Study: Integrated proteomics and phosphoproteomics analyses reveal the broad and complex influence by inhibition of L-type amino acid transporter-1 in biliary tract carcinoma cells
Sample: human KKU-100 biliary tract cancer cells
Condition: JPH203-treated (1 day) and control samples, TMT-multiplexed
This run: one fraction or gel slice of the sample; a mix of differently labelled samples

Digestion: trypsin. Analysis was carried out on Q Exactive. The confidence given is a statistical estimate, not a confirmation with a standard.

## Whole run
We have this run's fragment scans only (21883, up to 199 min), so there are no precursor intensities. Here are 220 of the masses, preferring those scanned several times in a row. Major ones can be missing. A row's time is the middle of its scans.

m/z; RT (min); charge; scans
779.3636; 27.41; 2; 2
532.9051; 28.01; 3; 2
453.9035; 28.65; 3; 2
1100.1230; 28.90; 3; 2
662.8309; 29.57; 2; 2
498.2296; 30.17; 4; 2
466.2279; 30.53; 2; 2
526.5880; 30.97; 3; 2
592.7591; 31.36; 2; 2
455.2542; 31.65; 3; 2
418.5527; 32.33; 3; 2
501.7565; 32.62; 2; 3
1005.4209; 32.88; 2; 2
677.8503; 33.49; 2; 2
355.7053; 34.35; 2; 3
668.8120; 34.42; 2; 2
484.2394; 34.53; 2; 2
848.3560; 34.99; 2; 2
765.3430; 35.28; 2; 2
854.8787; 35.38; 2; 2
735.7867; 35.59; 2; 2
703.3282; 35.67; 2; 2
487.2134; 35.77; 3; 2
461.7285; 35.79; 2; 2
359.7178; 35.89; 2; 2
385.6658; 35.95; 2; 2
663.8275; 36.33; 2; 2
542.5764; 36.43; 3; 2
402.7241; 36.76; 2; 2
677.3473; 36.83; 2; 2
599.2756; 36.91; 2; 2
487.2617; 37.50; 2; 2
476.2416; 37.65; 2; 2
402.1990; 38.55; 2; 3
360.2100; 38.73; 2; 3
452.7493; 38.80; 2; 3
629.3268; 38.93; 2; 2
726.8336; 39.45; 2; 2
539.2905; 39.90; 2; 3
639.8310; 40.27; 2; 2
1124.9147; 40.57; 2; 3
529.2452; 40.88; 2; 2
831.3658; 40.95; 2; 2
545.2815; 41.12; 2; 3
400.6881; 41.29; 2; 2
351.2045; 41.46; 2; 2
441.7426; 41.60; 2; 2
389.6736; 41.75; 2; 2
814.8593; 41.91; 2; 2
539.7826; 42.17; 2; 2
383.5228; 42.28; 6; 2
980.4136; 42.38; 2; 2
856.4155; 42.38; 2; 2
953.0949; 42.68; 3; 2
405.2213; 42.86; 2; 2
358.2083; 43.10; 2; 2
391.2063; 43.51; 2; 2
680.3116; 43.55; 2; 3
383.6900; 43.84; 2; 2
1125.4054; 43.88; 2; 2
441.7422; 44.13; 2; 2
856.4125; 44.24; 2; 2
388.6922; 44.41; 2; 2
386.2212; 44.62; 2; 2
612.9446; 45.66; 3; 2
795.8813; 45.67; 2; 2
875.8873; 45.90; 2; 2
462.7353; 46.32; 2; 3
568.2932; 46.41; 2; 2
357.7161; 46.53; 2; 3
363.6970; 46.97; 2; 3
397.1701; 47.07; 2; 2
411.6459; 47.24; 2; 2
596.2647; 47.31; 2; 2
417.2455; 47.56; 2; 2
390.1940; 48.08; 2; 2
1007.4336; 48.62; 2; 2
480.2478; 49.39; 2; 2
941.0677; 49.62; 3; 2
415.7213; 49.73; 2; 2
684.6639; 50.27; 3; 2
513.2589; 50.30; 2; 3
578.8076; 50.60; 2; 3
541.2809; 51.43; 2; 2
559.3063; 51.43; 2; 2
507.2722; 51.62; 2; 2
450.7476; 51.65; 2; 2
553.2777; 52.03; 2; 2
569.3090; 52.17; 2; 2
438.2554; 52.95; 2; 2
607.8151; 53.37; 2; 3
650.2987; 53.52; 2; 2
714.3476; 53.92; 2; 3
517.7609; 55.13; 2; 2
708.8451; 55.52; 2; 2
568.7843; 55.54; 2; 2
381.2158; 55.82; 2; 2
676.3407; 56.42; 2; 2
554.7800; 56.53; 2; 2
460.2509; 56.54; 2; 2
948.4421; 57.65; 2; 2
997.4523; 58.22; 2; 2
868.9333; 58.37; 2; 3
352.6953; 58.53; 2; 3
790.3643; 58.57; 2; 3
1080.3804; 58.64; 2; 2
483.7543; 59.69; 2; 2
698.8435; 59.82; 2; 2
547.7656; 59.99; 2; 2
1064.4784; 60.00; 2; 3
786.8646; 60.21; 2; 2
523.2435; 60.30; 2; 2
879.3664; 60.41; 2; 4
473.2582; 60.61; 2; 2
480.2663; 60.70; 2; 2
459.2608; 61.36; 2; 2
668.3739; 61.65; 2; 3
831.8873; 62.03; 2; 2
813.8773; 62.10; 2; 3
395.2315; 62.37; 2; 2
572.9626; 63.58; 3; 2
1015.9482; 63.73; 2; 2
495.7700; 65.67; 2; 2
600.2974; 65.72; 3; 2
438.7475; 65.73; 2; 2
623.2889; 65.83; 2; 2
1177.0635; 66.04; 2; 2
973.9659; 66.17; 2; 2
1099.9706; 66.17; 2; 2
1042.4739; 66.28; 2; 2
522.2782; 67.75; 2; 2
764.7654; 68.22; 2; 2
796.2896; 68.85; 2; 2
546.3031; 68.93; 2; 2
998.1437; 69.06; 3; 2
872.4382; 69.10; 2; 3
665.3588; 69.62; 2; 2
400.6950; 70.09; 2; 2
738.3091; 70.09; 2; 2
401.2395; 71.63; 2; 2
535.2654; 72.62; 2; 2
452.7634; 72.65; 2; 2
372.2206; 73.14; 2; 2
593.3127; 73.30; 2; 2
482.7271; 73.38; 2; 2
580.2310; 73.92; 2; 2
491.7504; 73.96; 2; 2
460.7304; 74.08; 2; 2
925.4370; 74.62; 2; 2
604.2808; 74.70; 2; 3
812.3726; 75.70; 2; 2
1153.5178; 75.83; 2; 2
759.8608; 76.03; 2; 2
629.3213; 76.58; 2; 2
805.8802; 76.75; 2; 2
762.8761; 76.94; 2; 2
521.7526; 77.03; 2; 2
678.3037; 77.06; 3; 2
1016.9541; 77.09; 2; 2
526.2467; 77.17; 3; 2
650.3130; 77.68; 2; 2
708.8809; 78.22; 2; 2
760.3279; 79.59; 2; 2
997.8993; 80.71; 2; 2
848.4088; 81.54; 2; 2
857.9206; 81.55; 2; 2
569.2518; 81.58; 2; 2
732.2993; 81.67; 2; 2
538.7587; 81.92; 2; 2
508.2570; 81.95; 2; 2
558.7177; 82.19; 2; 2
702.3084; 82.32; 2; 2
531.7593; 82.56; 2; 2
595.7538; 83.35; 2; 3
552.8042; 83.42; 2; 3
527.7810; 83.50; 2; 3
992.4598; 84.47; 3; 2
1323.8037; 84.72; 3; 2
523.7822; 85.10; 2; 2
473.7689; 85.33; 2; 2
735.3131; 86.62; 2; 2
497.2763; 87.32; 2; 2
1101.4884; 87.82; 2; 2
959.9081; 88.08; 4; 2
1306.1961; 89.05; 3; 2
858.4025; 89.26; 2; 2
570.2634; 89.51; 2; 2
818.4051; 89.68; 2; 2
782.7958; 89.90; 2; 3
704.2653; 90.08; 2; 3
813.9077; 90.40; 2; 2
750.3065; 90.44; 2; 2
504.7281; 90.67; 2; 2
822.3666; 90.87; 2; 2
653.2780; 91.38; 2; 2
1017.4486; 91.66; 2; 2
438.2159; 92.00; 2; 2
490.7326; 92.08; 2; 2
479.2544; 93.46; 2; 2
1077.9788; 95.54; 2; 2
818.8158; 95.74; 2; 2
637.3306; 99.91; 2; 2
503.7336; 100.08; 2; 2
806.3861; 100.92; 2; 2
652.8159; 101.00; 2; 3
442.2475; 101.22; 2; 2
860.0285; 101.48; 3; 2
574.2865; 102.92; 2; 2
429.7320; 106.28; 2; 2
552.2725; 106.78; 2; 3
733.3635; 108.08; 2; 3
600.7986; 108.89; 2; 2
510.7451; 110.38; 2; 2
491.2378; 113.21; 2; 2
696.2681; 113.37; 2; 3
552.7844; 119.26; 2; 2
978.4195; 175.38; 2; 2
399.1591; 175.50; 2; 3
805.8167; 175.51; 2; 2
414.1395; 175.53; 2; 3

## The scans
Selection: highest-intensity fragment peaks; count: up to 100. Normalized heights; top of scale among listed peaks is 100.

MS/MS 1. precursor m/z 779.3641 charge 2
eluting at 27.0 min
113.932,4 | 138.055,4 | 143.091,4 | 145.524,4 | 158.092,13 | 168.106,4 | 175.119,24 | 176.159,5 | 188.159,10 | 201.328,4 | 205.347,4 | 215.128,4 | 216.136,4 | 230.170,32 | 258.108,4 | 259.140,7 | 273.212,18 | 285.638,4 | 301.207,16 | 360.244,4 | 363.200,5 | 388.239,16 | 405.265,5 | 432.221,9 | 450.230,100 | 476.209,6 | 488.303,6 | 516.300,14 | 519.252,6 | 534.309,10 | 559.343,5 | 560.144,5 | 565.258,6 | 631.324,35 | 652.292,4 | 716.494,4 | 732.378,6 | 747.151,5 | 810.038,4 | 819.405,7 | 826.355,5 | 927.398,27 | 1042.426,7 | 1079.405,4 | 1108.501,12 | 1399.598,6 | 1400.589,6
Top candidate: [TMT6plex]-ASQN[Deamidated]TSSSN[Deamidated]SSTR (prob. 99%)
Source protein: Zinc finger RNA-binding protein (ZFR, Q96KR1)
Annotation:
158.092	y1-NH3
175.119	y1
230.170	intact tag
259.140	y2-NH3
273.212	a1
301.207	b1
360.244	a2
363.200	y3
388.239	b2
432.221	y4-H2O
450.230	y4
488.303	a3
516.300	b3
565.258	y5
631.324	b4
652.292	y6
732.378	b5
819.405	b6
826.355	y8
927.398	y9
1042.426	y10
1108.501	b9

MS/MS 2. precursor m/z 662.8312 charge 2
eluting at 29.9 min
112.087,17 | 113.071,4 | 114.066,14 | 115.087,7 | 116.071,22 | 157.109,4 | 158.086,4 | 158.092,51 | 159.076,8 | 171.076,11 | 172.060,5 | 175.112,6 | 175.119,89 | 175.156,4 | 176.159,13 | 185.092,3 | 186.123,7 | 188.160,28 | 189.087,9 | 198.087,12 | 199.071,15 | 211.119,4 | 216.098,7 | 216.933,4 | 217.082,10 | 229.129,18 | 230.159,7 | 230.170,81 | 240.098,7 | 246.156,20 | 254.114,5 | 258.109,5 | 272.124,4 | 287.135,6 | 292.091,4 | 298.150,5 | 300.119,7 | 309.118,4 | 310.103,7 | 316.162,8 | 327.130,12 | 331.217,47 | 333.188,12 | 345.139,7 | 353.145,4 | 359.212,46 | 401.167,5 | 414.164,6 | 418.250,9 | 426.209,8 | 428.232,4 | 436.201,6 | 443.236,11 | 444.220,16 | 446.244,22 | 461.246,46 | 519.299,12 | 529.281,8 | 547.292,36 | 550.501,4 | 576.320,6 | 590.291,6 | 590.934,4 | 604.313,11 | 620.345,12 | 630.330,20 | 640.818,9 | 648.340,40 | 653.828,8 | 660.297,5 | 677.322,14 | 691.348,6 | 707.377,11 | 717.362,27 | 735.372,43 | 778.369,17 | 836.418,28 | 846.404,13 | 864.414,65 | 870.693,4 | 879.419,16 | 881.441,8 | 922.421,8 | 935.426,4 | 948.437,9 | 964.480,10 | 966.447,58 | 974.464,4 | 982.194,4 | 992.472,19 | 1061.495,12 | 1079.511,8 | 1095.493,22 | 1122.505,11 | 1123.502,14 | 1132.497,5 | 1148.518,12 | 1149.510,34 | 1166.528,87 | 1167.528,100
Top candidate: [TMT6plex]-ESTTSEQSAR (prob. 99%)
Source protein: ATP synthase F(1) complex subunit gamma, mitochondrial (ATP5F1C, P36542)
Annotation:
112.087	immonium R-NH3
157.109	y1-H2O
158.092	y1-NH3
159.076	int(SA)
171.076	int(ST-H2O)
175.119	y1
189.087	int(ST)
198.087	int(QS-H2O)
199.071	int(SE-H2O)
216.098	int(QS)
217.082	int(SE)
229.129	y2-NH3
230.170	intact tag
240.098	int(EQ-H2O)
246.156	y2
258.109	int(EQ)
287.135	y5-NH3++
316.162	y3-NH3
327.130	int(SEQ-H2O)
331.217	a1
333.188	y3
345.139	int(SEQ)
359.212	b1
418.250	a2
428.232	b2-H2O
443.236	y4-H2O
444.220	y4-NH3
446.244	b2
461.246	y4
519.299	a3
529.281	b3-H2O
547.292	b3
590.291	y5
620.345	a4
630.330	b4-H2O
648.340	b4
653.828	prec-H2O++
660.297	y6-NH3
677.322	y6
707.377	a5
717.362	b5-H2O
735.372	b5
778.369	y7
836.418	a6
846.404	b6-H2O
864.414	b6
879.419	y8
948.437	y9-H2O
964.480	a7
966.447	y9
974.464	b7-H2O
992.472	b7
1061.495	b8-H2O
1079.511	b8

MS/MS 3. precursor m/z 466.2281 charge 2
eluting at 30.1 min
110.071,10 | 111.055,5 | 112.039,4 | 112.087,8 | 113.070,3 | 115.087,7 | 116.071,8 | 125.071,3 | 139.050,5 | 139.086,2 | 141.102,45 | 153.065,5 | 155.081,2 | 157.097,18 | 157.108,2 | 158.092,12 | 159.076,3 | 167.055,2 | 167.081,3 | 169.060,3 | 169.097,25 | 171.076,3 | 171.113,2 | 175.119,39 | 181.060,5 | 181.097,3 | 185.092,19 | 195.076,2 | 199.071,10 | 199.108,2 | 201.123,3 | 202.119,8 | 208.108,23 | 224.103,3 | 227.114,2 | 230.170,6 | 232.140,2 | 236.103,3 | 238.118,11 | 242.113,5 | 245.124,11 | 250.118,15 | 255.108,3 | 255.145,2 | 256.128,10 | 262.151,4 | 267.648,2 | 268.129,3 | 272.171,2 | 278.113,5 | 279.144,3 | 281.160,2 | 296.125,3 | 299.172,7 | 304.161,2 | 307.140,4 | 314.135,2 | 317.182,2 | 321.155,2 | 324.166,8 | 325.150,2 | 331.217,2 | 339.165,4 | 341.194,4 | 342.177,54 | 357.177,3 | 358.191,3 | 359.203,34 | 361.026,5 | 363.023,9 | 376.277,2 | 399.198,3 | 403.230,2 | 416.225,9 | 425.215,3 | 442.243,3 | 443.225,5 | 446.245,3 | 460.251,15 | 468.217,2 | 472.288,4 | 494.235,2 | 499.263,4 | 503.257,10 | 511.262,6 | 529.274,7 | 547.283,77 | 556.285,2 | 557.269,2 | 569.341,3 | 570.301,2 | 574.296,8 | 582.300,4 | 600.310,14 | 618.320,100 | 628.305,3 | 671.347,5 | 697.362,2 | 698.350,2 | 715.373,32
Top candidate: [Acetyl]-SSPASTPSR (prob. 99%)
Source protein: DNA replication licensing factor MCM4 (MCM4, P33991)
Annotation:
112.087	immonium R-NH3
141.102	int(PA-CO)
157.097	int(SP-CO)
157.108	y1-H2O
158.092	y1-NH3
159.076	int(AS)
167.081	int(SP-H2O)
169.097	int(PA)
171.113	int(TP-CO)
175.119	y1
181.097	int(TP-H2O)
185.092	int(SP)
199.071	b2-H2O
199.108	int(TP)
238.118	int(SPA-H2O)
245.124	y2-NH3
256.128	int(SPA)
262.151	y2
296.125	b3-H2O
314.135	b3
341.194	y3-H2O
342.177	y3-NH3
357.177	int(PAST)
358.191	y7++
359.203	y3
442.243	y4-H2O
443.225	y4-NH3
460.251	y4
529.274	y5-H2O
547.283	y5
600.310	y6-H2O
618.320	y6
697.362	y7-H2O
698.350	y7-NH3
715.373	y7

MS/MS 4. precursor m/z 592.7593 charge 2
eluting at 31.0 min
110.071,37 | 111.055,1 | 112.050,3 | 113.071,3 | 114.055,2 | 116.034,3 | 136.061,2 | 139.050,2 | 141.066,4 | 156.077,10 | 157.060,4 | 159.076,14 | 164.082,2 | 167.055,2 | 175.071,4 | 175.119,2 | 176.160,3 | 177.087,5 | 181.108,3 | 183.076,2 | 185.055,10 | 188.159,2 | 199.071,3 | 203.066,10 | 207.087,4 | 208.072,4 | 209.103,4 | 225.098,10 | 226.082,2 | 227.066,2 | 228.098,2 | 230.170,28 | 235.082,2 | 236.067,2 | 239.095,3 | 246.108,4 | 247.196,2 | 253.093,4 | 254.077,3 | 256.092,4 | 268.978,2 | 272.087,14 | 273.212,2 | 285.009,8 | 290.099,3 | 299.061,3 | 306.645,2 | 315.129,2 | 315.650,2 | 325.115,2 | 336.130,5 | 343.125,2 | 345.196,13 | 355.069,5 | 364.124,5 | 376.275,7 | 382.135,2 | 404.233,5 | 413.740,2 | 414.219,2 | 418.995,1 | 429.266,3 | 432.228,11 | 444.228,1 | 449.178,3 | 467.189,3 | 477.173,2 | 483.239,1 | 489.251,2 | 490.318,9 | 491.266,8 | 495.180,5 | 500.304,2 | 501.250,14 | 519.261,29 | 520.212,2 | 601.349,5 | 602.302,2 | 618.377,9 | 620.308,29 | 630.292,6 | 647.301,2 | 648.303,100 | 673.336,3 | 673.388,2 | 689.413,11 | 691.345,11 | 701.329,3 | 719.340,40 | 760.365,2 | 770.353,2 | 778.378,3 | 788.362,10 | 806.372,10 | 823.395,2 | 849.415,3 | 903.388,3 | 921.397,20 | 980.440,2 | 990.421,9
Top candidate: [TMT6plex]-DSSEASDSAS (prob. 99%)
Source protein: N-alpha-acetyltransferase 10 (NAA10, P41227)
Annotation:
157.060	int(SS-H2O)
159.076	y2-H2O
175.071	int(SS)
177.087	y2
185.055	int(SD-H2O)
203.066	int(SD)
230.170	intact tag
246.108	y3-H2O
272.087	int(SDS-H2O)
290.099	int(SDS)
345.196	b1
404.233	a2
414.219	b2-H2O
432.228	b2
491.266	a3
501.250	b3-H2O
519.261	b3
620.308	a4
630.292	b4-H2O
648.303	b4
691.345	a5
701.329	b5-H2O
719.340	b5
778.378	a6
788.362	b6-H2O
806.372	b6
903.388	b7-H2O
921.397	b7
990.421	b8-H2O

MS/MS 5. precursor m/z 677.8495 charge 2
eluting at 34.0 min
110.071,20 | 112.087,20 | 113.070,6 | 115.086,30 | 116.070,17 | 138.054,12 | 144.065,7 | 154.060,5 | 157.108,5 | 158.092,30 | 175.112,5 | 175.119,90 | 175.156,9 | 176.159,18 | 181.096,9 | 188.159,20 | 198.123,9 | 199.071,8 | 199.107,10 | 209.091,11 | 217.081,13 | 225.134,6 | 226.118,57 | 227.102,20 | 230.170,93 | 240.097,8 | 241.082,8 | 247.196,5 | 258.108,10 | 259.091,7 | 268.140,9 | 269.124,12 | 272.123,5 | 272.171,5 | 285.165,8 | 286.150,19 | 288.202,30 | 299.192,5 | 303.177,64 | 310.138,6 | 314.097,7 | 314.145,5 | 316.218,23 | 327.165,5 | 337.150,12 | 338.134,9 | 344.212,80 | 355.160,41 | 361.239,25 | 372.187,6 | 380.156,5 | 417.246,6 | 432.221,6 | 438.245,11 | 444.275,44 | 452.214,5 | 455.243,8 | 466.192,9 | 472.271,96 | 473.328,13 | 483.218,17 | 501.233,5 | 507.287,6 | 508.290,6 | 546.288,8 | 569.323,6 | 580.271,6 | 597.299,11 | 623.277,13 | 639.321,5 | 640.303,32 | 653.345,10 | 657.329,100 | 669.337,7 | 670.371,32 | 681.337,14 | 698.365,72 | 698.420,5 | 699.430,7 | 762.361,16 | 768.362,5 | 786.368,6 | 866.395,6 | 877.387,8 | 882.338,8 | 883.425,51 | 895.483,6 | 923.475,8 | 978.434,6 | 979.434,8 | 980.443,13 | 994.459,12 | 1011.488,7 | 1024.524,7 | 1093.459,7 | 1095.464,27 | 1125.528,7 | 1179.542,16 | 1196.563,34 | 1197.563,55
Top candidate: [TMT6plex]-NQPEPQEQR (prob. 99%)
Source protein: PHD finger protein 1 (PHF1, O43189)
Annotation:
112.087	immonium R-NH3
157.108	y1-H2O
158.092	y1-NH3
175.119	y1
198.123	int(QP-CO)
199.107	int(PE-CO)
209.091	int(PE-H2O)
226.118	int(QP)
227.102	int(PE)
230.170	intact tag
240.097	int(QE-H2O)
258.108	int(QE)
285.165	y2-H2O
286.150	y2-NH3
303.177	y2
316.218	a1
337.150	int(QPE-H2O)
344.212	b1
355.160	int(QPE)
432.221	y3
444.275	a2
452.214	int(QPEP)
455.243	b2-NH3
472.271	b2
483.218	int(PQEQ)
569.323	b3
639.321	y5-H2O
640.303	y5-NH3
657.329	y5
669.337	prec-NH3++
670.371	a4
681.337	b4-NH3
698.365	b4
768.362	y6-H2O
786.368	y6
866.395	y7-NH3
883.425	y7
895.483	a6
923.475	b6
994.459	y8-NH3
1011.488	y8

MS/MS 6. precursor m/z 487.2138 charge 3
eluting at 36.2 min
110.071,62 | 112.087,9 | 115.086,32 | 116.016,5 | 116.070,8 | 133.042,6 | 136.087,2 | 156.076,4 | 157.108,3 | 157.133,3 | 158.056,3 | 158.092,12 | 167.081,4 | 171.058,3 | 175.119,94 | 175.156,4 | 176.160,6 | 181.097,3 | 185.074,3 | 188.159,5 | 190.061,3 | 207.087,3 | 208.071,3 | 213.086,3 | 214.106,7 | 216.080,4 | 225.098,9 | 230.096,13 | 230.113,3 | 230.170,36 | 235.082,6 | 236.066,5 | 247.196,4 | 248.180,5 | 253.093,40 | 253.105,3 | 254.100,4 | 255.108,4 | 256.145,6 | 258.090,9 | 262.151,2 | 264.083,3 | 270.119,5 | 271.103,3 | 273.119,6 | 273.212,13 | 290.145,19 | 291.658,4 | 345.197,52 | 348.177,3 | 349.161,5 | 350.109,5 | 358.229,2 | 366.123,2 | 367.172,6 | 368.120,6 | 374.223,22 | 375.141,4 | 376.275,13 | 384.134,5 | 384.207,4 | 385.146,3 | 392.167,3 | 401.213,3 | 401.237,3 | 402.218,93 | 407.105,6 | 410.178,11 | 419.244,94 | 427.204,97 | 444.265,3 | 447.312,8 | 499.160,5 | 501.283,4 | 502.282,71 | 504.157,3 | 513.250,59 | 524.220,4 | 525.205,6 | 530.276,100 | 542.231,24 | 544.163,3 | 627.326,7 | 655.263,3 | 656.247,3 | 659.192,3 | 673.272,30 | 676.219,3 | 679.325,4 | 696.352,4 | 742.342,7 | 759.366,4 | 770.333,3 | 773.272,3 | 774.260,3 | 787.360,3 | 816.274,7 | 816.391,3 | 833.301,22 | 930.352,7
Top candidate: [TMT6plex]-DGQPC[Carbamidomethyl]MDHDR (prob. 99%)
Source protein: Leucine--tRNA ligase, cytoplasmic (LARS1, Q9P2J5)
Annotation:
110.071	immonium H
112.087	immonium R-NH3
133.042	immonium C(cam)
157.108	y1-H2O
158.092	y1-NH3
175.119	y1
214.106	y3++
225.098	int(DH-CO)
230.096	int(PC[Carbamidomethyl]-CO)
230.170	intact tag
253.093	int(DH)
258.090	int(PC[Carbamidomethyl])
273.119	y2-NH3
290.145	y2
345.197	b1
368.120	int(DHD)
374.223	a2
384.134	int(MDH)
384.207	b2-H2O
402.218	b2
407.105	int(C[Carbamidomethyl]MD)
410.178	y3-NH3
427.204	y3
499.160	int(MDHD)
502.282	a3
504.157	int(PC[Carbamidomethyl]MD)
513.250	b3-NH3
524.220	y4-H2O
525.205	y4-NH3
530.276	b3
542.231	y4
544.163	int(C[Carbamidomethyl]MDH)
627.326	b4
655.263	y5-H2O
656.247	y5-NH3
673.272	y5
759.366	a5
770.333	b5-NH3
787.360	b5
816.274	y6-NH3
833.301	y6
930.352	y7

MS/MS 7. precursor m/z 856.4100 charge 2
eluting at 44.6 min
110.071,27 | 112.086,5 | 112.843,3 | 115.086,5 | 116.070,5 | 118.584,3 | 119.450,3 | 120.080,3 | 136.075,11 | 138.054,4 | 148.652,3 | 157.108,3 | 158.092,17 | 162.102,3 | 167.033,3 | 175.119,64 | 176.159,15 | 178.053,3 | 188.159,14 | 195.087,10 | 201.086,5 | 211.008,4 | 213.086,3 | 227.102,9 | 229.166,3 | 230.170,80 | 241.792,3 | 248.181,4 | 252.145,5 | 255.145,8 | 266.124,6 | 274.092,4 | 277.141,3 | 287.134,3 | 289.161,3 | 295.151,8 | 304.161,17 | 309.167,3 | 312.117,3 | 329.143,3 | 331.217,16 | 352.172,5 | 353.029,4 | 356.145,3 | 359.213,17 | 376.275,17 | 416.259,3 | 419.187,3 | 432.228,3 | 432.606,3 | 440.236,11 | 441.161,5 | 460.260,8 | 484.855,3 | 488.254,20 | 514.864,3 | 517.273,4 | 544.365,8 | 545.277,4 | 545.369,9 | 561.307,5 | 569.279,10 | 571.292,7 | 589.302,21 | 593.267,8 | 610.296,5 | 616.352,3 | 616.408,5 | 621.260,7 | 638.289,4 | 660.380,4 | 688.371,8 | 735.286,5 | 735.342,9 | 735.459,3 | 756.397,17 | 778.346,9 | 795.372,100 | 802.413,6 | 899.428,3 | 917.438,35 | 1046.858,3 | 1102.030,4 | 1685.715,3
Top candidate: [TMT6plex]-EETVNDPEEAGHR (prob. 99%)
Source protein: Nucleolar protein 56 (NOP56, O00567)
Annotation:
110.071	immonium H
112.086	immonium R-NH3
157.108	y1-H2O
158.092	y1-NH3
175.119	y1
195.087	int(GH)
201.086	int(EA)
213.086	int(DP)
227.102	int(PE)
230.170	intact tag
266.124	int(AGH)
295.151	y2-NH3
329.143	int(VND)
331.217	a1
352.172	y3-NH3
356.145	int(PEE)
359.213	b1
440.236	y4
460.260	a2
488.254	b2
561.307	a3
569.279	y5
571.292	b3-H2O
589.302	b3
621.260	int(PEEAGH)
660.380	a4
688.371	b4
778.346	y7-NH3
795.372	y7
802.413	b5
899.428	b6-H2O
917.438	b6

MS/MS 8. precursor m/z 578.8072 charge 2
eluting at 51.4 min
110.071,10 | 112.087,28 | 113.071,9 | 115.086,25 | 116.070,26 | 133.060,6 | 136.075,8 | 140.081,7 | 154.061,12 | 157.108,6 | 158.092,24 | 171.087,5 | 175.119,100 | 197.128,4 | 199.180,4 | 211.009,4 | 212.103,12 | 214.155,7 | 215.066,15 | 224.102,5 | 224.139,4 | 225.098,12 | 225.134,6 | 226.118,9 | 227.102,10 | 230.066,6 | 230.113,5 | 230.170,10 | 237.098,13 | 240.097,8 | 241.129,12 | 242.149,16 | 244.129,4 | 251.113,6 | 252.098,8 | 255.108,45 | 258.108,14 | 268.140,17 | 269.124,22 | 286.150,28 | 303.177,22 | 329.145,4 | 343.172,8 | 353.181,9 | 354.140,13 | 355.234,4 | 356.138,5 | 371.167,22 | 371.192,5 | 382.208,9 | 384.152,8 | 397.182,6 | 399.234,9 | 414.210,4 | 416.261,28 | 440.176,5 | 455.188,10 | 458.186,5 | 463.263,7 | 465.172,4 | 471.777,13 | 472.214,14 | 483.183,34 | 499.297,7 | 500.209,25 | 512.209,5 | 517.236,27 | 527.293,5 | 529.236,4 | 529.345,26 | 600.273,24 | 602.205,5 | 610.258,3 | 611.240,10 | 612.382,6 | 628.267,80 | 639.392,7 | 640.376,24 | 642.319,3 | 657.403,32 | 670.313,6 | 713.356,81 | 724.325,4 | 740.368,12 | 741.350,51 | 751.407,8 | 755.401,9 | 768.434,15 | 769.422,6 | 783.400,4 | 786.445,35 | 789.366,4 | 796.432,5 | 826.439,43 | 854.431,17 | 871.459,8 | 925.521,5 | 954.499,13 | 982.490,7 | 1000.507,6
Top candidate: [Acetyl]-GDREQLLQR (prob. 99%)
Source protein: 14-3-3 protein eta (YWHAH, Q04917)
Annotation:
112.087	immonium R-NH3
157.108	y1-H2O
158.092	y1-NH3
175.119	y1
214.155	int(QL-CO)
215.066	b2
230.113	int(EQ-CO)
240.097	int(EQ-H2O)
242.149	int(QL)
258.108	int(EQ)
286.150	y2-NH3
303.177	y2
343.172	a3
353.181	int(EQL-H2O)
354.140	b3-NH3
355.234	int(QLL)
371.167	b3
371.192	int(EQL)
399.234	y3-NH3
414.210	int(REQ)
416.261	y3
463.263	y7-NH3++
471.777	y7++
472.214	a4
483.183	b4-NH3
500.209	b4
527.293	int(REQL)
529.236	int(DREQ)
529.345	y4
600.273	a5
610.258	b5-H2O
611.240	b5-NH3
628.267	b5
640.376	y5-NH3
657.403	y5
713.356	a6
724.325	b6-NH3
741.350	b6
768.434	y6-H2O
769.422	y6-NH3
786.445	y6
826.439	a7
854.431	b7
925.521	y7-NH3
954.499	a8
982.490	b8

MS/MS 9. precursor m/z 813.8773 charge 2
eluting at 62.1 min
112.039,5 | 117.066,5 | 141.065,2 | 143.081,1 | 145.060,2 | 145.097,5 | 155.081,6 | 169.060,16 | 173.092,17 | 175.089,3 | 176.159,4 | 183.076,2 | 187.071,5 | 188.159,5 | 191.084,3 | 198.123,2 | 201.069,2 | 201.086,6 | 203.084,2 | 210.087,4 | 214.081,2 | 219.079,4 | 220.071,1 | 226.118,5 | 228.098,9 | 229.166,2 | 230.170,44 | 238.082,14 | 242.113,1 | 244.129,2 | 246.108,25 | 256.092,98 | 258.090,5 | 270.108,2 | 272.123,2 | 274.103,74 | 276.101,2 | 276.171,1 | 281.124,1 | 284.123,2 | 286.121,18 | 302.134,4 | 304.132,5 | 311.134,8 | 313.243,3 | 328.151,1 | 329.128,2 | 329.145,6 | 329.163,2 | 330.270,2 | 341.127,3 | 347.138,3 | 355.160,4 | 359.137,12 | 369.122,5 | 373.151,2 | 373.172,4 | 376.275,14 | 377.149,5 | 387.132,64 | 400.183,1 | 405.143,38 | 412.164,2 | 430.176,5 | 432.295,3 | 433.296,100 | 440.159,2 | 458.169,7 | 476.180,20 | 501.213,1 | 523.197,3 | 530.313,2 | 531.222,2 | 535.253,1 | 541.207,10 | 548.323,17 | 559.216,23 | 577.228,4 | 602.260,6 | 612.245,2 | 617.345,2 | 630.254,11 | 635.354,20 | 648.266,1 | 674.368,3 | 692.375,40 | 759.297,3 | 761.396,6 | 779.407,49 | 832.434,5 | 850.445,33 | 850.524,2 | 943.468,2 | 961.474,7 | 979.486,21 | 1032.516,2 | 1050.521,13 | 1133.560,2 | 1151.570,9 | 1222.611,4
Top candidate: [Acetyl]-SGSMATAEASGSDGK[TMT6plex] (prob. 99%)
Source protein: Cytochrome b5 type B (CYB5B, O43169)
Annotation:
117.066	int(GS-CO)
145.060	int(GS)
145.097	int(AT-CO)
155.081	int(AT-H2O)
169.060	b2-H2O
173.092	int(AT)
175.089	int(MA-CO)
183.076	int(AE-H2O)
187.071	b2
191.084	int(SM-CO)
201.069	int(SM-H2O)
201.086	int(AE)
203.084	int(MA)
219.079	int(SM)
226.118	int(ATA-H2O)
230.170	intact tag
244.129	int(ATA)
246.108	a3
256.092	b3-H2O
258.090	int(GSM-H2O)
272.123	int(AEA)
274.103	b3
276.101	int(GSM)
284.123	int(TAE-H2O)
286.121	int(MAT-H2O)
302.134	int(TAE)
304.132	int(MAT)
347.138	int(GSMA)
373.172	int(ATAE)
376.275	y1
377.149	a4
387.132	b4-H2O
405.143	b4
433.296	y2
458.169	b5-H2O
476.180	b5
530.313	y3-H2O
548.323	y3
559.216	b6-H2O
577.228	b6
617.345	y4-H2O
630.254	b7-H2O
635.354	y4
648.266	b7
674.368	y5-H2O
692.375	y5
759.297	b8-H2O
761.396	y6-H2O
779.407	y6
832.434	y7-H2O
850.445	y7
961.474	y8-H2O
979.486	y8
1032.516	y9-H2O
1050.521	y9
1133.560	y10-H2O
1151.570	y10
1222.611	y11

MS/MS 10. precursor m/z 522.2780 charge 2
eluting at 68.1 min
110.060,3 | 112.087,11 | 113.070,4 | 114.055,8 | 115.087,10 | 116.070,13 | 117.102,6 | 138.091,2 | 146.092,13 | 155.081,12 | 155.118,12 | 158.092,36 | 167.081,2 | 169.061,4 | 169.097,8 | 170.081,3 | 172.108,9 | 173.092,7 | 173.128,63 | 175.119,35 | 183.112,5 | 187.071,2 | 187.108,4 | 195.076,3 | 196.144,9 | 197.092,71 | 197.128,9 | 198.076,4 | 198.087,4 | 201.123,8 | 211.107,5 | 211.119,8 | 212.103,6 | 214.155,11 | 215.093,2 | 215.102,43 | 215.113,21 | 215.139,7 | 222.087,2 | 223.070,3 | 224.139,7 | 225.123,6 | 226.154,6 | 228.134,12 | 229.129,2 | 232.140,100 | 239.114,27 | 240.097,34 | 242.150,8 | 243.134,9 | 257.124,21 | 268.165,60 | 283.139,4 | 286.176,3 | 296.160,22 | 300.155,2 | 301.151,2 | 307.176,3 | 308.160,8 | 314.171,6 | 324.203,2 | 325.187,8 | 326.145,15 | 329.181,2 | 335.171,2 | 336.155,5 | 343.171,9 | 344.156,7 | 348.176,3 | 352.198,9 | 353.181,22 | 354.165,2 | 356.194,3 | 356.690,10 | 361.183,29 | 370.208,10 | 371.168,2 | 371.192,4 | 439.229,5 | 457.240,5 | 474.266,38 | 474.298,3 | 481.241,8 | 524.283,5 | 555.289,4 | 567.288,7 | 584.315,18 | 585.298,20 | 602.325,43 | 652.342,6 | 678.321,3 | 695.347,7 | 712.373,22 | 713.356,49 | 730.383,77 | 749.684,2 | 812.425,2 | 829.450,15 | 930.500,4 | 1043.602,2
Top candidate: [Acetyl]-ATVQQLEGR (prob. 99%)
Source protein: Fatty acid-binding protein 5 (FABP5, Q01469)
Annotation:
112.087	immonium R-NH3
114.055	b1
158.092	y1-NH3
169.061	int(EG-H2O)
173.128	int(TV-CO)
175.119	y1
183.112	int(TV-H2O)
187.071	int(EG)
187.108	a2
197.092	b2-H2O
201.123	int(TV)
214.155	int(QL-CO)
215.102	b2
215.113	y2-NH3
215.139	int(LE-CO)
225.123	int(LE-H2O)
228.134	int(VQ)
229.129	int(QQ-CO)
232.140	y2
242.150	int(QL)
243.134	int(LE)
257.124	int(QQ)
286.176	a3
296.160	b3-H2O
300.155	int(LEG)
314.171	b3
329.181	int(TVQ)
343.171	y3-H2O
344.156	y3-NH3
353.181	int(QLE-H2O)
356.194	int(VQQ)
356.690	y6-H2O++
361.183	y3
370.208	int(QQL)
371.192	int(QLE)
457.240	y4-NH3
474.266	y4
584.315	y5-H2O
585.298	y5-NH3
602.325	y5
712.373	y6-H2O
713.356	y6-NH3
730.383	y6
829.450	y7
930.500	y8

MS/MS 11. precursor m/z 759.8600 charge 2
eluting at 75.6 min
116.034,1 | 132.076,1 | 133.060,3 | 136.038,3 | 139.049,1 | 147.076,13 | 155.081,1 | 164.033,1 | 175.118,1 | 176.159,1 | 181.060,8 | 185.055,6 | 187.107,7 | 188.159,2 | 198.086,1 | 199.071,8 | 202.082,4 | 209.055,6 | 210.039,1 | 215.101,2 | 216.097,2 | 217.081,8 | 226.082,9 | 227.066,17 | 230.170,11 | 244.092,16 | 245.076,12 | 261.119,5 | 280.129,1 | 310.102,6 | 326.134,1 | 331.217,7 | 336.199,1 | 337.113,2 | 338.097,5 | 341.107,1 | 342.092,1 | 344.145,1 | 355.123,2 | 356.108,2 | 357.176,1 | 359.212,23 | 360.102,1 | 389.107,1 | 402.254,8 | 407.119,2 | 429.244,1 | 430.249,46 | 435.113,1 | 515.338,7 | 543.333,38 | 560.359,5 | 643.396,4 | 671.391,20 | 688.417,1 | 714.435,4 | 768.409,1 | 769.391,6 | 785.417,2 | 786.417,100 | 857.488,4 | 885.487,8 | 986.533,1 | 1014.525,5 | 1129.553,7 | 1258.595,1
Top candidate: [TMT6plex]-EALQDVEDENQ (prob. 99%)
Source protein: 14-3-3 protein epsilon (YWHAE, P62258)
Annotation:
147.076	y1
187.107	int(DV-CO)
215.101	int(DV)
217.081	int(ED-CO)
227.066	int(ED-H2O)
230.170	intact tag
244.092	y2-NH3
245.076	int(ED)
261.119	y2
326.134	int(DVE-H2O)
331.217	a1
344.145	int(DVE)
357.176	int(LQD)
359.212	b1
402.254	a2
430.249	b2
515.338	a3
543.333	b3
643.396	a4
671.391	b4
768.409	b5-H2O
769.391	b5-NH3
786.417	b5
857.488	a6
885.487	b6
986.533	a7
1014.525	b7
1129.553	b8
1258.595	b9

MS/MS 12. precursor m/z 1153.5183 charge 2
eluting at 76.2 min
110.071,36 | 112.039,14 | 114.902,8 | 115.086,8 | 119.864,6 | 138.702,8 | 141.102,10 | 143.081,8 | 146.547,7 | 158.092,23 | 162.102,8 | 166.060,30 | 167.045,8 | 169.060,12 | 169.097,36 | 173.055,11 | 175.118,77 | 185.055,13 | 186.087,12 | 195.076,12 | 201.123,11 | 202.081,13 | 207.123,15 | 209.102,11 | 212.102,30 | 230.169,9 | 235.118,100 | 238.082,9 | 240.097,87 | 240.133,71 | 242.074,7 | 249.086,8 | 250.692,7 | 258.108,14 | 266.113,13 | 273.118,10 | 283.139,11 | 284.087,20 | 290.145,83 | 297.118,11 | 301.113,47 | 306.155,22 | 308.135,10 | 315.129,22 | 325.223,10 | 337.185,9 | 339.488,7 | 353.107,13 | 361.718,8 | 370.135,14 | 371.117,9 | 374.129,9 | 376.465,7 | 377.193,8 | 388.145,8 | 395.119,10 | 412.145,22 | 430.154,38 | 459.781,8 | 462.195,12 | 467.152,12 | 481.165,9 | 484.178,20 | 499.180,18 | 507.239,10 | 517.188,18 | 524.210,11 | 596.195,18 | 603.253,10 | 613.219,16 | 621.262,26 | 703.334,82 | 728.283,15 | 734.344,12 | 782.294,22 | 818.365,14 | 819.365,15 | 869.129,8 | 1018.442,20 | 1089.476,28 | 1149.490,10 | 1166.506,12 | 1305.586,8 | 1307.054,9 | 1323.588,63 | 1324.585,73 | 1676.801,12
Top candidate: [Acetyl]-SQGDSNPAAIPHAAEDIQGDDR (prob. 99%)
Source protein: Platelet-activating factor acetylhydrolase IB subunit alpha2 (PAFAH1B2, P68402)
Annotation:
110.071	immonium H
115.086	int(AA-CO)
141.102	int(PA-CO)
143.081	int(AA)
158.092	y1-NH3
169.097	int(PA)
173.055	int(GD)
175.118	y1
186.087	int(QG)
202.081	int(SN)
207.123	int(PH-CO)
209.102	int(HA)
212.102	int(NP)
235.118	int(PH)
240.097	b2-H2O
240.133	int(PAA)
258.108	b2
273.118	y2-NH3
283.139	int(NPA)
290.145	y2
297.118	b3-H2O
301.113	int(QGD)
306.155	int(PHA)
315.129	b3
374.129	int(GDSN)
377.193	int(PHAA)
388.145	y3-NH3
412.145	b4-H2O
430.154	b4
462.195	y4
499.180	b5-H2O
517.188	b5
613.219	b6-H2O
621.262	int(PHAAED)
703.334	y6
728.283	b7
782.294	b8-NH3
818.365	y7
819.365	y7 M+1
1018.442	y9
1089.476	y10
1305.586	y12-H2O
1323.588	y12
1324.585	y12 M+1

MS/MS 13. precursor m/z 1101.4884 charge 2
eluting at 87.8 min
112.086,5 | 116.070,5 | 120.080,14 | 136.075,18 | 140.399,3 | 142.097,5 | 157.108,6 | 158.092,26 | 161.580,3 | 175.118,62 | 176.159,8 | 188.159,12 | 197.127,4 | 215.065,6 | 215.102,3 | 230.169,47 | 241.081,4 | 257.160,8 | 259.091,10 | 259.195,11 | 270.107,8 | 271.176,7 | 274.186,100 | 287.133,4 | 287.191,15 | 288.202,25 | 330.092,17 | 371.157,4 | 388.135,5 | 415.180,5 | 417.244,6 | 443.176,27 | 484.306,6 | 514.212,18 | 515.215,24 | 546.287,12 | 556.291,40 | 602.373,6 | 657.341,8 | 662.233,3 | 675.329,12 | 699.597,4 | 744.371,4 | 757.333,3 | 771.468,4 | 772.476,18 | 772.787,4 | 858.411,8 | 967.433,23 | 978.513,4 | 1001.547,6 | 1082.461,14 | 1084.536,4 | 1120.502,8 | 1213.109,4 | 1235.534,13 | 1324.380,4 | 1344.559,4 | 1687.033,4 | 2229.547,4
Top candidate: [TMT6plex]-GPGDTSNFDDYEEEEIR (prob. 99%)
Source protein: cAMP-dependent protein kinase catalytic subunit alpha (PRKACA, P17612)
Annotation:
112.086	immonium R-NH3
120.080	immonium F
136.075	immonium Y
157.108	y1-H2O
158.092	y1-NH3
175.118	y1
230.169	intact tag
241.081	int(EE-H2O)
259.091	int(EE)
259.195	a1
270.107	int(PGD)
271.176	y2-NH3
287.191	b1
288.202	y2
371.157	int(PGDT)
388.135	int(EEE)
417.244	y3
546.287	y4
556.291	b4
657.341	b5
675.329	y5
744.371	b6
858.411	b7
967.433	y7
1082.461	y8
1120.502	b9
1235.534	b10
1344.559	y10

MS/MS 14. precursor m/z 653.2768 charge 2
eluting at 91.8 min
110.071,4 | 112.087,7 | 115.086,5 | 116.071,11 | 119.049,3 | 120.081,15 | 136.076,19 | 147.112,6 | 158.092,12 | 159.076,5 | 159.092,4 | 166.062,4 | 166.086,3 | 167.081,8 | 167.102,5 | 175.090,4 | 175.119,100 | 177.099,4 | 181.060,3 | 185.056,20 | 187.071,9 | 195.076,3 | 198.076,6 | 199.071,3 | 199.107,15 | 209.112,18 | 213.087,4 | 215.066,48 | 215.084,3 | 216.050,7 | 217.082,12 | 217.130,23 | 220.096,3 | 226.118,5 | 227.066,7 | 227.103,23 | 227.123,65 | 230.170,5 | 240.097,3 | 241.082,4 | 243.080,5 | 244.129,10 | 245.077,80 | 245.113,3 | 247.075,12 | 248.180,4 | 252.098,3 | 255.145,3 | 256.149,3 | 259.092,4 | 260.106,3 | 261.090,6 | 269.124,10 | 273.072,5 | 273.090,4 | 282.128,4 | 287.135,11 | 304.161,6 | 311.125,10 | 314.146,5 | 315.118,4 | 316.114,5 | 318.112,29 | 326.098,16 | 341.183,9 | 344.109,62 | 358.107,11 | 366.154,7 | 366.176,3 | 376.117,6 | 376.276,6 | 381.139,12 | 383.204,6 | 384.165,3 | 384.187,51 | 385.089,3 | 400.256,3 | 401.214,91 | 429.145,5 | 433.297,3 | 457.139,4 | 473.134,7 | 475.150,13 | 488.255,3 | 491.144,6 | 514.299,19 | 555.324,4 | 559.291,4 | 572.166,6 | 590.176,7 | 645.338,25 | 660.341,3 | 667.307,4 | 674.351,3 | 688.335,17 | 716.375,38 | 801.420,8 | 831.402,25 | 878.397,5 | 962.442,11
Top candidate: [Acetyl]-GDEMDAMIPER (prob. 99%)
Source protein: Nuclear pore complex protein Nup214 (NUP214, P35658)
Annotation:
112.087	immonium R-NH3
158.092	y1-NH3
175.119	y1
187.071	a2
199.107	int(PE-CO)
215.066	b2
217.082	int(DE-CO)
227.066	int(DE-H2O)
227.103	int(PE)
243.080	int(EM-H2O)
245.077	int(DE)
247.075	int(MD)
261.090	int(EM)
287.135	y2-NH3
304.161	y2
316.114	a3
318.112	int(MDA)
326.098	b3-H2O
344.109	b3
358.107	int(DEM-H2O)
376.117	int(DEM)
383.204	y3-H2O
384.187	y3-NH3
401.214	y3
457.139	b4-H2O
475.150	b4
491.144	int(DEMD)
514.299	y4
572.166	b5-H2O
590.176	b5
645.338	y5
716.375	y6
831.402	y7
962.442	y8

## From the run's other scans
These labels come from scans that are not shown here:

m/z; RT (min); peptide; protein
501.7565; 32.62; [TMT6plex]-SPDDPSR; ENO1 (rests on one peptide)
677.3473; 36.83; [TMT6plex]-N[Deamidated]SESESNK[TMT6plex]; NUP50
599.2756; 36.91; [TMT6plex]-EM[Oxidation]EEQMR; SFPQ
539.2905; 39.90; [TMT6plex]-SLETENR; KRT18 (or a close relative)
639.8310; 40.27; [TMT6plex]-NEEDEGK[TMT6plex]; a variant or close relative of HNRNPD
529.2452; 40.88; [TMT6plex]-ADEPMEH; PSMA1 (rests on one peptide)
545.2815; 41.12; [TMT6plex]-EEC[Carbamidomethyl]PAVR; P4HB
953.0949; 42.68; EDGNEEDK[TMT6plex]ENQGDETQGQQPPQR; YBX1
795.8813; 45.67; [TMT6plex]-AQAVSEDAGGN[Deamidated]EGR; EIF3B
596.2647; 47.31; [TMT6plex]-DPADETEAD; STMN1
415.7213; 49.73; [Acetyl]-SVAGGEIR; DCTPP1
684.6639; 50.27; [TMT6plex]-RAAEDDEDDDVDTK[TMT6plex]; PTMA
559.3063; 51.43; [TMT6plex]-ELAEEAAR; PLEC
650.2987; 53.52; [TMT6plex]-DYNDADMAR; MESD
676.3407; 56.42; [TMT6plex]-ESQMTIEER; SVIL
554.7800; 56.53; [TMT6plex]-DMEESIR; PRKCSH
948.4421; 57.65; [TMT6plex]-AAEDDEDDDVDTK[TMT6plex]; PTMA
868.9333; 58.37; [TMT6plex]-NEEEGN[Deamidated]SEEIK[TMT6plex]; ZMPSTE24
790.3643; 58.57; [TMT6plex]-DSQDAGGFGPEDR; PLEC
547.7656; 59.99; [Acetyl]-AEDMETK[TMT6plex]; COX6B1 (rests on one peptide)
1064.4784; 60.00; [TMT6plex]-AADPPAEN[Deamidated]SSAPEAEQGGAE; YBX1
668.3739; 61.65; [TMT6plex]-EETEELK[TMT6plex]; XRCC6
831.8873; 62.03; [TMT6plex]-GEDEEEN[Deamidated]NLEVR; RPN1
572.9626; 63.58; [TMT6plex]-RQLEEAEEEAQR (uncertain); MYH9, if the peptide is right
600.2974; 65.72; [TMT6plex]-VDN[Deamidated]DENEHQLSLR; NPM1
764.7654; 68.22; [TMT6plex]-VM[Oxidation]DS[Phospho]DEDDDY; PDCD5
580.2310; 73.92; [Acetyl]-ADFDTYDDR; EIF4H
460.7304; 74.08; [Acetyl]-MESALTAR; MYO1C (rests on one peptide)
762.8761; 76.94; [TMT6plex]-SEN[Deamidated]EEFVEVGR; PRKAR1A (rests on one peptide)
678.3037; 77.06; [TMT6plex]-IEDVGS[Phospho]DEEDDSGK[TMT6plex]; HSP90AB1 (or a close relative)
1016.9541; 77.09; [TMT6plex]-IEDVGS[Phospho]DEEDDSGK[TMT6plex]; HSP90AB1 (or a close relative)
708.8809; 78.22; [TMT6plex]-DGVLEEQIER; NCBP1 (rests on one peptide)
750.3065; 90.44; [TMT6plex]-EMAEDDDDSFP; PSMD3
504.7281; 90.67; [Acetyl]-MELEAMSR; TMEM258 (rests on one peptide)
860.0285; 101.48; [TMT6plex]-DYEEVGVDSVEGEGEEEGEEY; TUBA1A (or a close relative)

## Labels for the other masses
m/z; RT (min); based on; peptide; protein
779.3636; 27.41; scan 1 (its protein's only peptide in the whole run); [TMT6plex]-ASQN[Deamidated]TSSSN[Deamidated]SSTR; ZFR (rests on one peptide)
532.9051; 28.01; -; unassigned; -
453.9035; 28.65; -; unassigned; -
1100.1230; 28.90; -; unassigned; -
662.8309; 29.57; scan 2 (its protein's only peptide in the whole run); [TMT6plex]-ESTTSEQSAR; ATP5F1C (rests on one peptide)
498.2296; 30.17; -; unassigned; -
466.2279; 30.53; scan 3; [Acetyl]-SSPASTPSR; MCM4
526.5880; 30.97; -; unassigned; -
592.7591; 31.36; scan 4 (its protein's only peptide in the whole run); [TMT6plex]-DSSEASDSAS; NAA10 (rests on one peptide)
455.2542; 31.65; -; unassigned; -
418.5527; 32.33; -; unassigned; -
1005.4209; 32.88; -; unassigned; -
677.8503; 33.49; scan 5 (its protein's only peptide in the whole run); [TMT6plex]-NQPEPQEQR; PHF1 (rests on one peptide)
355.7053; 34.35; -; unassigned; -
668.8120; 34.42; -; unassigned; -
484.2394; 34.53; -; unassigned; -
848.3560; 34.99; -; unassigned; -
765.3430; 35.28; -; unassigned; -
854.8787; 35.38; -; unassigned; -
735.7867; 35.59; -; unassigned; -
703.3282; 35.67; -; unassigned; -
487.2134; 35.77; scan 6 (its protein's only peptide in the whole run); [TMT6plex]-DGQPC[Carbamidomethyl]MDHDR; LARS1 (rests on one peptide)
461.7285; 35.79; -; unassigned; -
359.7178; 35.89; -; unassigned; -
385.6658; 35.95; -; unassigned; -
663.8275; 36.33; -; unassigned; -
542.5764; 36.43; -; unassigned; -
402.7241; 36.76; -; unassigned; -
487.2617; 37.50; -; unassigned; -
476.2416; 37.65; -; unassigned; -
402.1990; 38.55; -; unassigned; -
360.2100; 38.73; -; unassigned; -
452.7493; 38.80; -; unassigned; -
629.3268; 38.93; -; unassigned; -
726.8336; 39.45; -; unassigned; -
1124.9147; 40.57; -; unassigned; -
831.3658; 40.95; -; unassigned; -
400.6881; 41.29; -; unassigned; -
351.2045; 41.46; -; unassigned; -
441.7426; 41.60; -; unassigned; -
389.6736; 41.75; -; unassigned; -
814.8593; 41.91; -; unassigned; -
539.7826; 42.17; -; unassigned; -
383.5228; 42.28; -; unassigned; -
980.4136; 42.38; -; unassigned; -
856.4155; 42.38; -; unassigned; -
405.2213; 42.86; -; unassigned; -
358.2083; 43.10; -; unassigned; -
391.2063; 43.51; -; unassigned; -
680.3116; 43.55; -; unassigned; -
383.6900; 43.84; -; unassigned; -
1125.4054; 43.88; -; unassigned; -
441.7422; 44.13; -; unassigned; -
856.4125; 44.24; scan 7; [TMT6plex]-EETVNDPEEAGHR; NOP56
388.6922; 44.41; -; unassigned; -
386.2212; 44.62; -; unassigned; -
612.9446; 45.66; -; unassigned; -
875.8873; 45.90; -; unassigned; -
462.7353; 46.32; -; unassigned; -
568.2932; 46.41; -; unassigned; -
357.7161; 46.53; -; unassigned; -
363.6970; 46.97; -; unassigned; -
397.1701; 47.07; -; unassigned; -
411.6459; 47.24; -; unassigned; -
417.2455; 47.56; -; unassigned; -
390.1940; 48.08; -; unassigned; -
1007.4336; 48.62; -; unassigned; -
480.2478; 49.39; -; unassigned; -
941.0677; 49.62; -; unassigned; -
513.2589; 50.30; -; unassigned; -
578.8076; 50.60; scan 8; [Acetyl]-GDREQLLQR; YWHAH
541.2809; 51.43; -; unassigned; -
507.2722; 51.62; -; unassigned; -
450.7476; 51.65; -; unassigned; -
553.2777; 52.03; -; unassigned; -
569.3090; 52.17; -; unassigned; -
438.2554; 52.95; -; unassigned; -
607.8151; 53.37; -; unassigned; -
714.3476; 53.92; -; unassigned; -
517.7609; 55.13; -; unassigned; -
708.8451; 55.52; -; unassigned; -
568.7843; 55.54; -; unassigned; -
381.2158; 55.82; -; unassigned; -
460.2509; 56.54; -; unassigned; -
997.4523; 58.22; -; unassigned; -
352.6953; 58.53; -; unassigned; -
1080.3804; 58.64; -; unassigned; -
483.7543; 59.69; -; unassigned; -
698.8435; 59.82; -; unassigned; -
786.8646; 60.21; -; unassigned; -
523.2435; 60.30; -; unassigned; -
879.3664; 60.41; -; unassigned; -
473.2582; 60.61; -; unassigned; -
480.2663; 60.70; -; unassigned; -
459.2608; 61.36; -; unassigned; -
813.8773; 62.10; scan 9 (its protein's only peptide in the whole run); [Acetyl]-SGSMATAEASGSDGK[TMT6plex]; CYB5B (rests on one peptide)
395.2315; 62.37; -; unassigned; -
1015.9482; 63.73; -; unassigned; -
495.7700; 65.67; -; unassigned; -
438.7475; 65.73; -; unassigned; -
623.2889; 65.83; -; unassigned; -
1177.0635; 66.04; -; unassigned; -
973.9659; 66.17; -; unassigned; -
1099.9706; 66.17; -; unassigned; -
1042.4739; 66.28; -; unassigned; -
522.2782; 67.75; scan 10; [Acetyl]-ATVQQLEGR; FABP5
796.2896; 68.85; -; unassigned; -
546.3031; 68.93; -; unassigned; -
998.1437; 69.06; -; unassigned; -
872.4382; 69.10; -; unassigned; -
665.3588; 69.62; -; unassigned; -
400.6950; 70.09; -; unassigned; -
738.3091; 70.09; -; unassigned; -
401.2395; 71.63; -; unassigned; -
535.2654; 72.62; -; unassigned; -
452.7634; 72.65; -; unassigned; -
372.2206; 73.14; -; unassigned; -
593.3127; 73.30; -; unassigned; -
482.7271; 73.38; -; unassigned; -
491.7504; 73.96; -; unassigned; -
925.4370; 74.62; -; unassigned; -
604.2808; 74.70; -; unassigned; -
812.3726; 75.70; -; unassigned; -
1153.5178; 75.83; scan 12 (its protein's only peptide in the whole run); [Acetyl]-SQGDSNPAAIPHAAEDIQGDDR; PAFAH1B2 (rests on one peptide)
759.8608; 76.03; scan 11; [TMT6plex]-EALQDVEDENQ; YWHAE
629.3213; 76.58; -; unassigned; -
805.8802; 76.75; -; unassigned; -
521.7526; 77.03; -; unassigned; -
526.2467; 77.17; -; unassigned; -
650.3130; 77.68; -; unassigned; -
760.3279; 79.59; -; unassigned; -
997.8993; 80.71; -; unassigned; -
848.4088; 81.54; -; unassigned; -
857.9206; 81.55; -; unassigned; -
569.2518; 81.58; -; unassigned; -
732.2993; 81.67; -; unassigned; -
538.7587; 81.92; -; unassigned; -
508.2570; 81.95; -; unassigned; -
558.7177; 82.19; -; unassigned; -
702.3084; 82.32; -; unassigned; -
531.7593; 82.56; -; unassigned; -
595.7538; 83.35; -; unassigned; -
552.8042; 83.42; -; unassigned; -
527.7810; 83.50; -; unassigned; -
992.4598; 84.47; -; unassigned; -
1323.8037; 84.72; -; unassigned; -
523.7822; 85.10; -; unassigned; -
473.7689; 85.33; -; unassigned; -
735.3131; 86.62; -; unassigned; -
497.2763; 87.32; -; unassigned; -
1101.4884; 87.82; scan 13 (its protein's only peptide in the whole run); [TMT6plex]-GPGDTSNFDDYEEEEIR; PRKACA (rests on one peptide)
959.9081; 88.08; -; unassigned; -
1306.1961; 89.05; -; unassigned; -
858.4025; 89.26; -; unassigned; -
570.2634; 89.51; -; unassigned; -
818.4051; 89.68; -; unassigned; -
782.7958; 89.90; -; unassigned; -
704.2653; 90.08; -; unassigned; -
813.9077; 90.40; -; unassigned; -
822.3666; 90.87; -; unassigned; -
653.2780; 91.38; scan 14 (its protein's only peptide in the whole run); [Acetyl]-GDEMDAMIPER; NUP214 (rests on one peptide)
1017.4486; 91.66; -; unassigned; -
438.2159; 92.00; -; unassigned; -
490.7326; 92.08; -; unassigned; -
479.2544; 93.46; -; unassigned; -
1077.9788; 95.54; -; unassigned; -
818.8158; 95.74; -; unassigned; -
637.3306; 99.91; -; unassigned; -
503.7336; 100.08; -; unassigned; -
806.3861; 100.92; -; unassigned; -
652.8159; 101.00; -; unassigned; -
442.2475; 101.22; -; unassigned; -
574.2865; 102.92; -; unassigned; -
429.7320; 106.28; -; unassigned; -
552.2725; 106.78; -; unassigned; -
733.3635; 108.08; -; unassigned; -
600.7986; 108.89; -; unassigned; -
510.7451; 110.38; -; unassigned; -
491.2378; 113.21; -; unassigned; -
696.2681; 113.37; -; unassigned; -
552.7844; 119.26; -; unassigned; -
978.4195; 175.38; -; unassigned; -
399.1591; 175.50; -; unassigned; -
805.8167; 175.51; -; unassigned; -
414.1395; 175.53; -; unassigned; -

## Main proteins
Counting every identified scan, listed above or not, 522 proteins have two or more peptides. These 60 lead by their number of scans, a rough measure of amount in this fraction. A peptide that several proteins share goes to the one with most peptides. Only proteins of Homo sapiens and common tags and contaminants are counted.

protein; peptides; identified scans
Plectin (PLEC, Q15149); 45; 59
Myosin-9 (MYH9, P35579); 16; 41
Eukaryotic translation initiation factor 3 subunit A (EIF3A, Q14152); 19; 32
Y-box-binding protein 1 (YBX1, P67809); 8; 23
Heat shock protein HSP 90-alpha (HSP90AA1, P07900); 6; 21
Calnexin (CANX, P27824); 6; 21
Prothymosin alpha (PTMA, P06454); 4; 21
Heterogeneous nuclear ribonucleoprotein K (HNRNPK, P61978); 6; 20
Keratin, type I cytoskeletal 18 (KRT18, P05783); 5; 18
Nucleophosmin (NPM1, P06748); 5; 18
Prelamin-A/C (LMNA, P02545); 8; 17
Endoplasmin (HSP90B1, P14625); 10; 16
Eukaryotic translation initiation factor 4B (EIF4B, P23588); 9; 16
Hepatoma-derived growth factor (HDGF, P51858); 7; 16
Talin-1 (TLN1, Q9Y490); 9; 15
Transitional endoplasmic reticulum ATPase (VCP, P55072); 5; 14
Tubulin alpha-1A chain (TUBA1A, Q71U36) (or a close relative); 5; 14
Annexin A1 (ANXA1, P04083); 2; 14
Stress-70 protein, mitochondrial (HSPA9, P38646); 6; 13
Exportin-2 (CSE1L, P55060); 5; 13
X-ray repair cross-complementing protein 6 (XRCC6, P12956); 3; 13
Eukaryotic translation initiation factor 4 gamma 1 (EIF4G1, Q04637); 6; 12
Lamin-B1 (LMNB1, P20700); 5; 12
Eukaryotic translation initiation factor 2 subunit 1 (EIF2S1, P05198); 5; 12
Heat shock protein HSP 90-beta (HSP90AB1, P08238) (or a close relative); 4; 12
Heterogeneous nuclear ribonucleoprotein D0 (HNRNPD, Q14103); 3; 12
Non-histone chromosomal protein HMG-17 (HMGN2, P05204); 2; 12
Pinin (PNN, Q9H307); 9; 11
E3 ubiquitin-protein ligase HUWE1 (HUWE1, Q7Z6Z7); 8; 11
Thyroid hormone receptor-associated protein 3 (THRAP3, Q9Y2W1); 7; 11
Polyadenylate-binding protein 1 (PABPC1, P11940) (or a close relative); 6; 11
RNA-binding protein 8A (RBM8A, Q9Y5S9); 3; 11
Proliferation-associated protein 2G4 (PA2G4, Q9UQ80); 3; 11
Interleukin enhancer-binding factor 3 (ILF3, Q12906); 2; 11
Serine/arginine repetitive matrix protein 2 (SRRM2, Q9UQ35); 8; 10
Cytoplasmic dynein 1 heavy chain 1 (DYNC1H1, Q14204); 8; 10
E3 ubiquitin-protein ligase RNF213 (RNF213, Q63HN8); 6; 10
Nuclear mitotic apparatus protein 1 (NUMA1, Q14980); 5; 10
Parathymosin (PTMS, P20962); 4; 10
Zinc finger CCCH domain-containing protein 18 (ZC3H18, Q86VM9); 8; 9
Moesin (MSN, P26038); 5; 9
Nucleolin (NCL, P19338); 5; 9
TATA-binding protein-associated factor 2N (TAF15, Q92804); 5; 9
Ribosome-binding protein 1 (RRBP1, Q9P2E9); 5; 9
Protein-glutamine gamma-glutamyltransferase 2 (TGM2, P21980); 5; 9
Eukaryotic translation initiation factor 3 subunit C (EIF3C, Q99613); 4; 9
FACT complex subunit SPT16 (SUPT16H, Q9Y5B9); 4; 9
Dolichyl-diphosphooligosaccharide--protein glycosyltransferase subunit 1 (RPN1, P04843); 4; 9
Lamin-B2 (LMNB2, Q03252); 3; 9
S-phase kinase-associated protein 1 (SKP1, P63208); 3; 9
U1 small nuclear ribonucleoprotein 70 kDa (SNRNP70, P08621); 2; 9
14-3-3 protein theta (YWHAQ, P27348); 2; 9
RNA-binding protein 25 (RBM25, P49756); 8; 8
Ubiquitin carboxyl-terminal hydrolase 39 (USP39, Q53GS9); 7; 8
Keratin, type II cytoskeletal 8 (KRT8, P05787); 6; 8
Protein AHNAK2 (AHNAK2, Q8IVF2); 5; 8
Protein disulfide-isomerase (P4HB, P07237); 5; 8
Serine/arginine-rich splicing factor 1 (SRSF1, Q07955); 4; 8
Eukaryotic translation initiation factor 3 subunit B (EIF3B, P55884); 3; 8
Small nuclear ribonucleoprotein F (SNRPF, P62306); 2; 8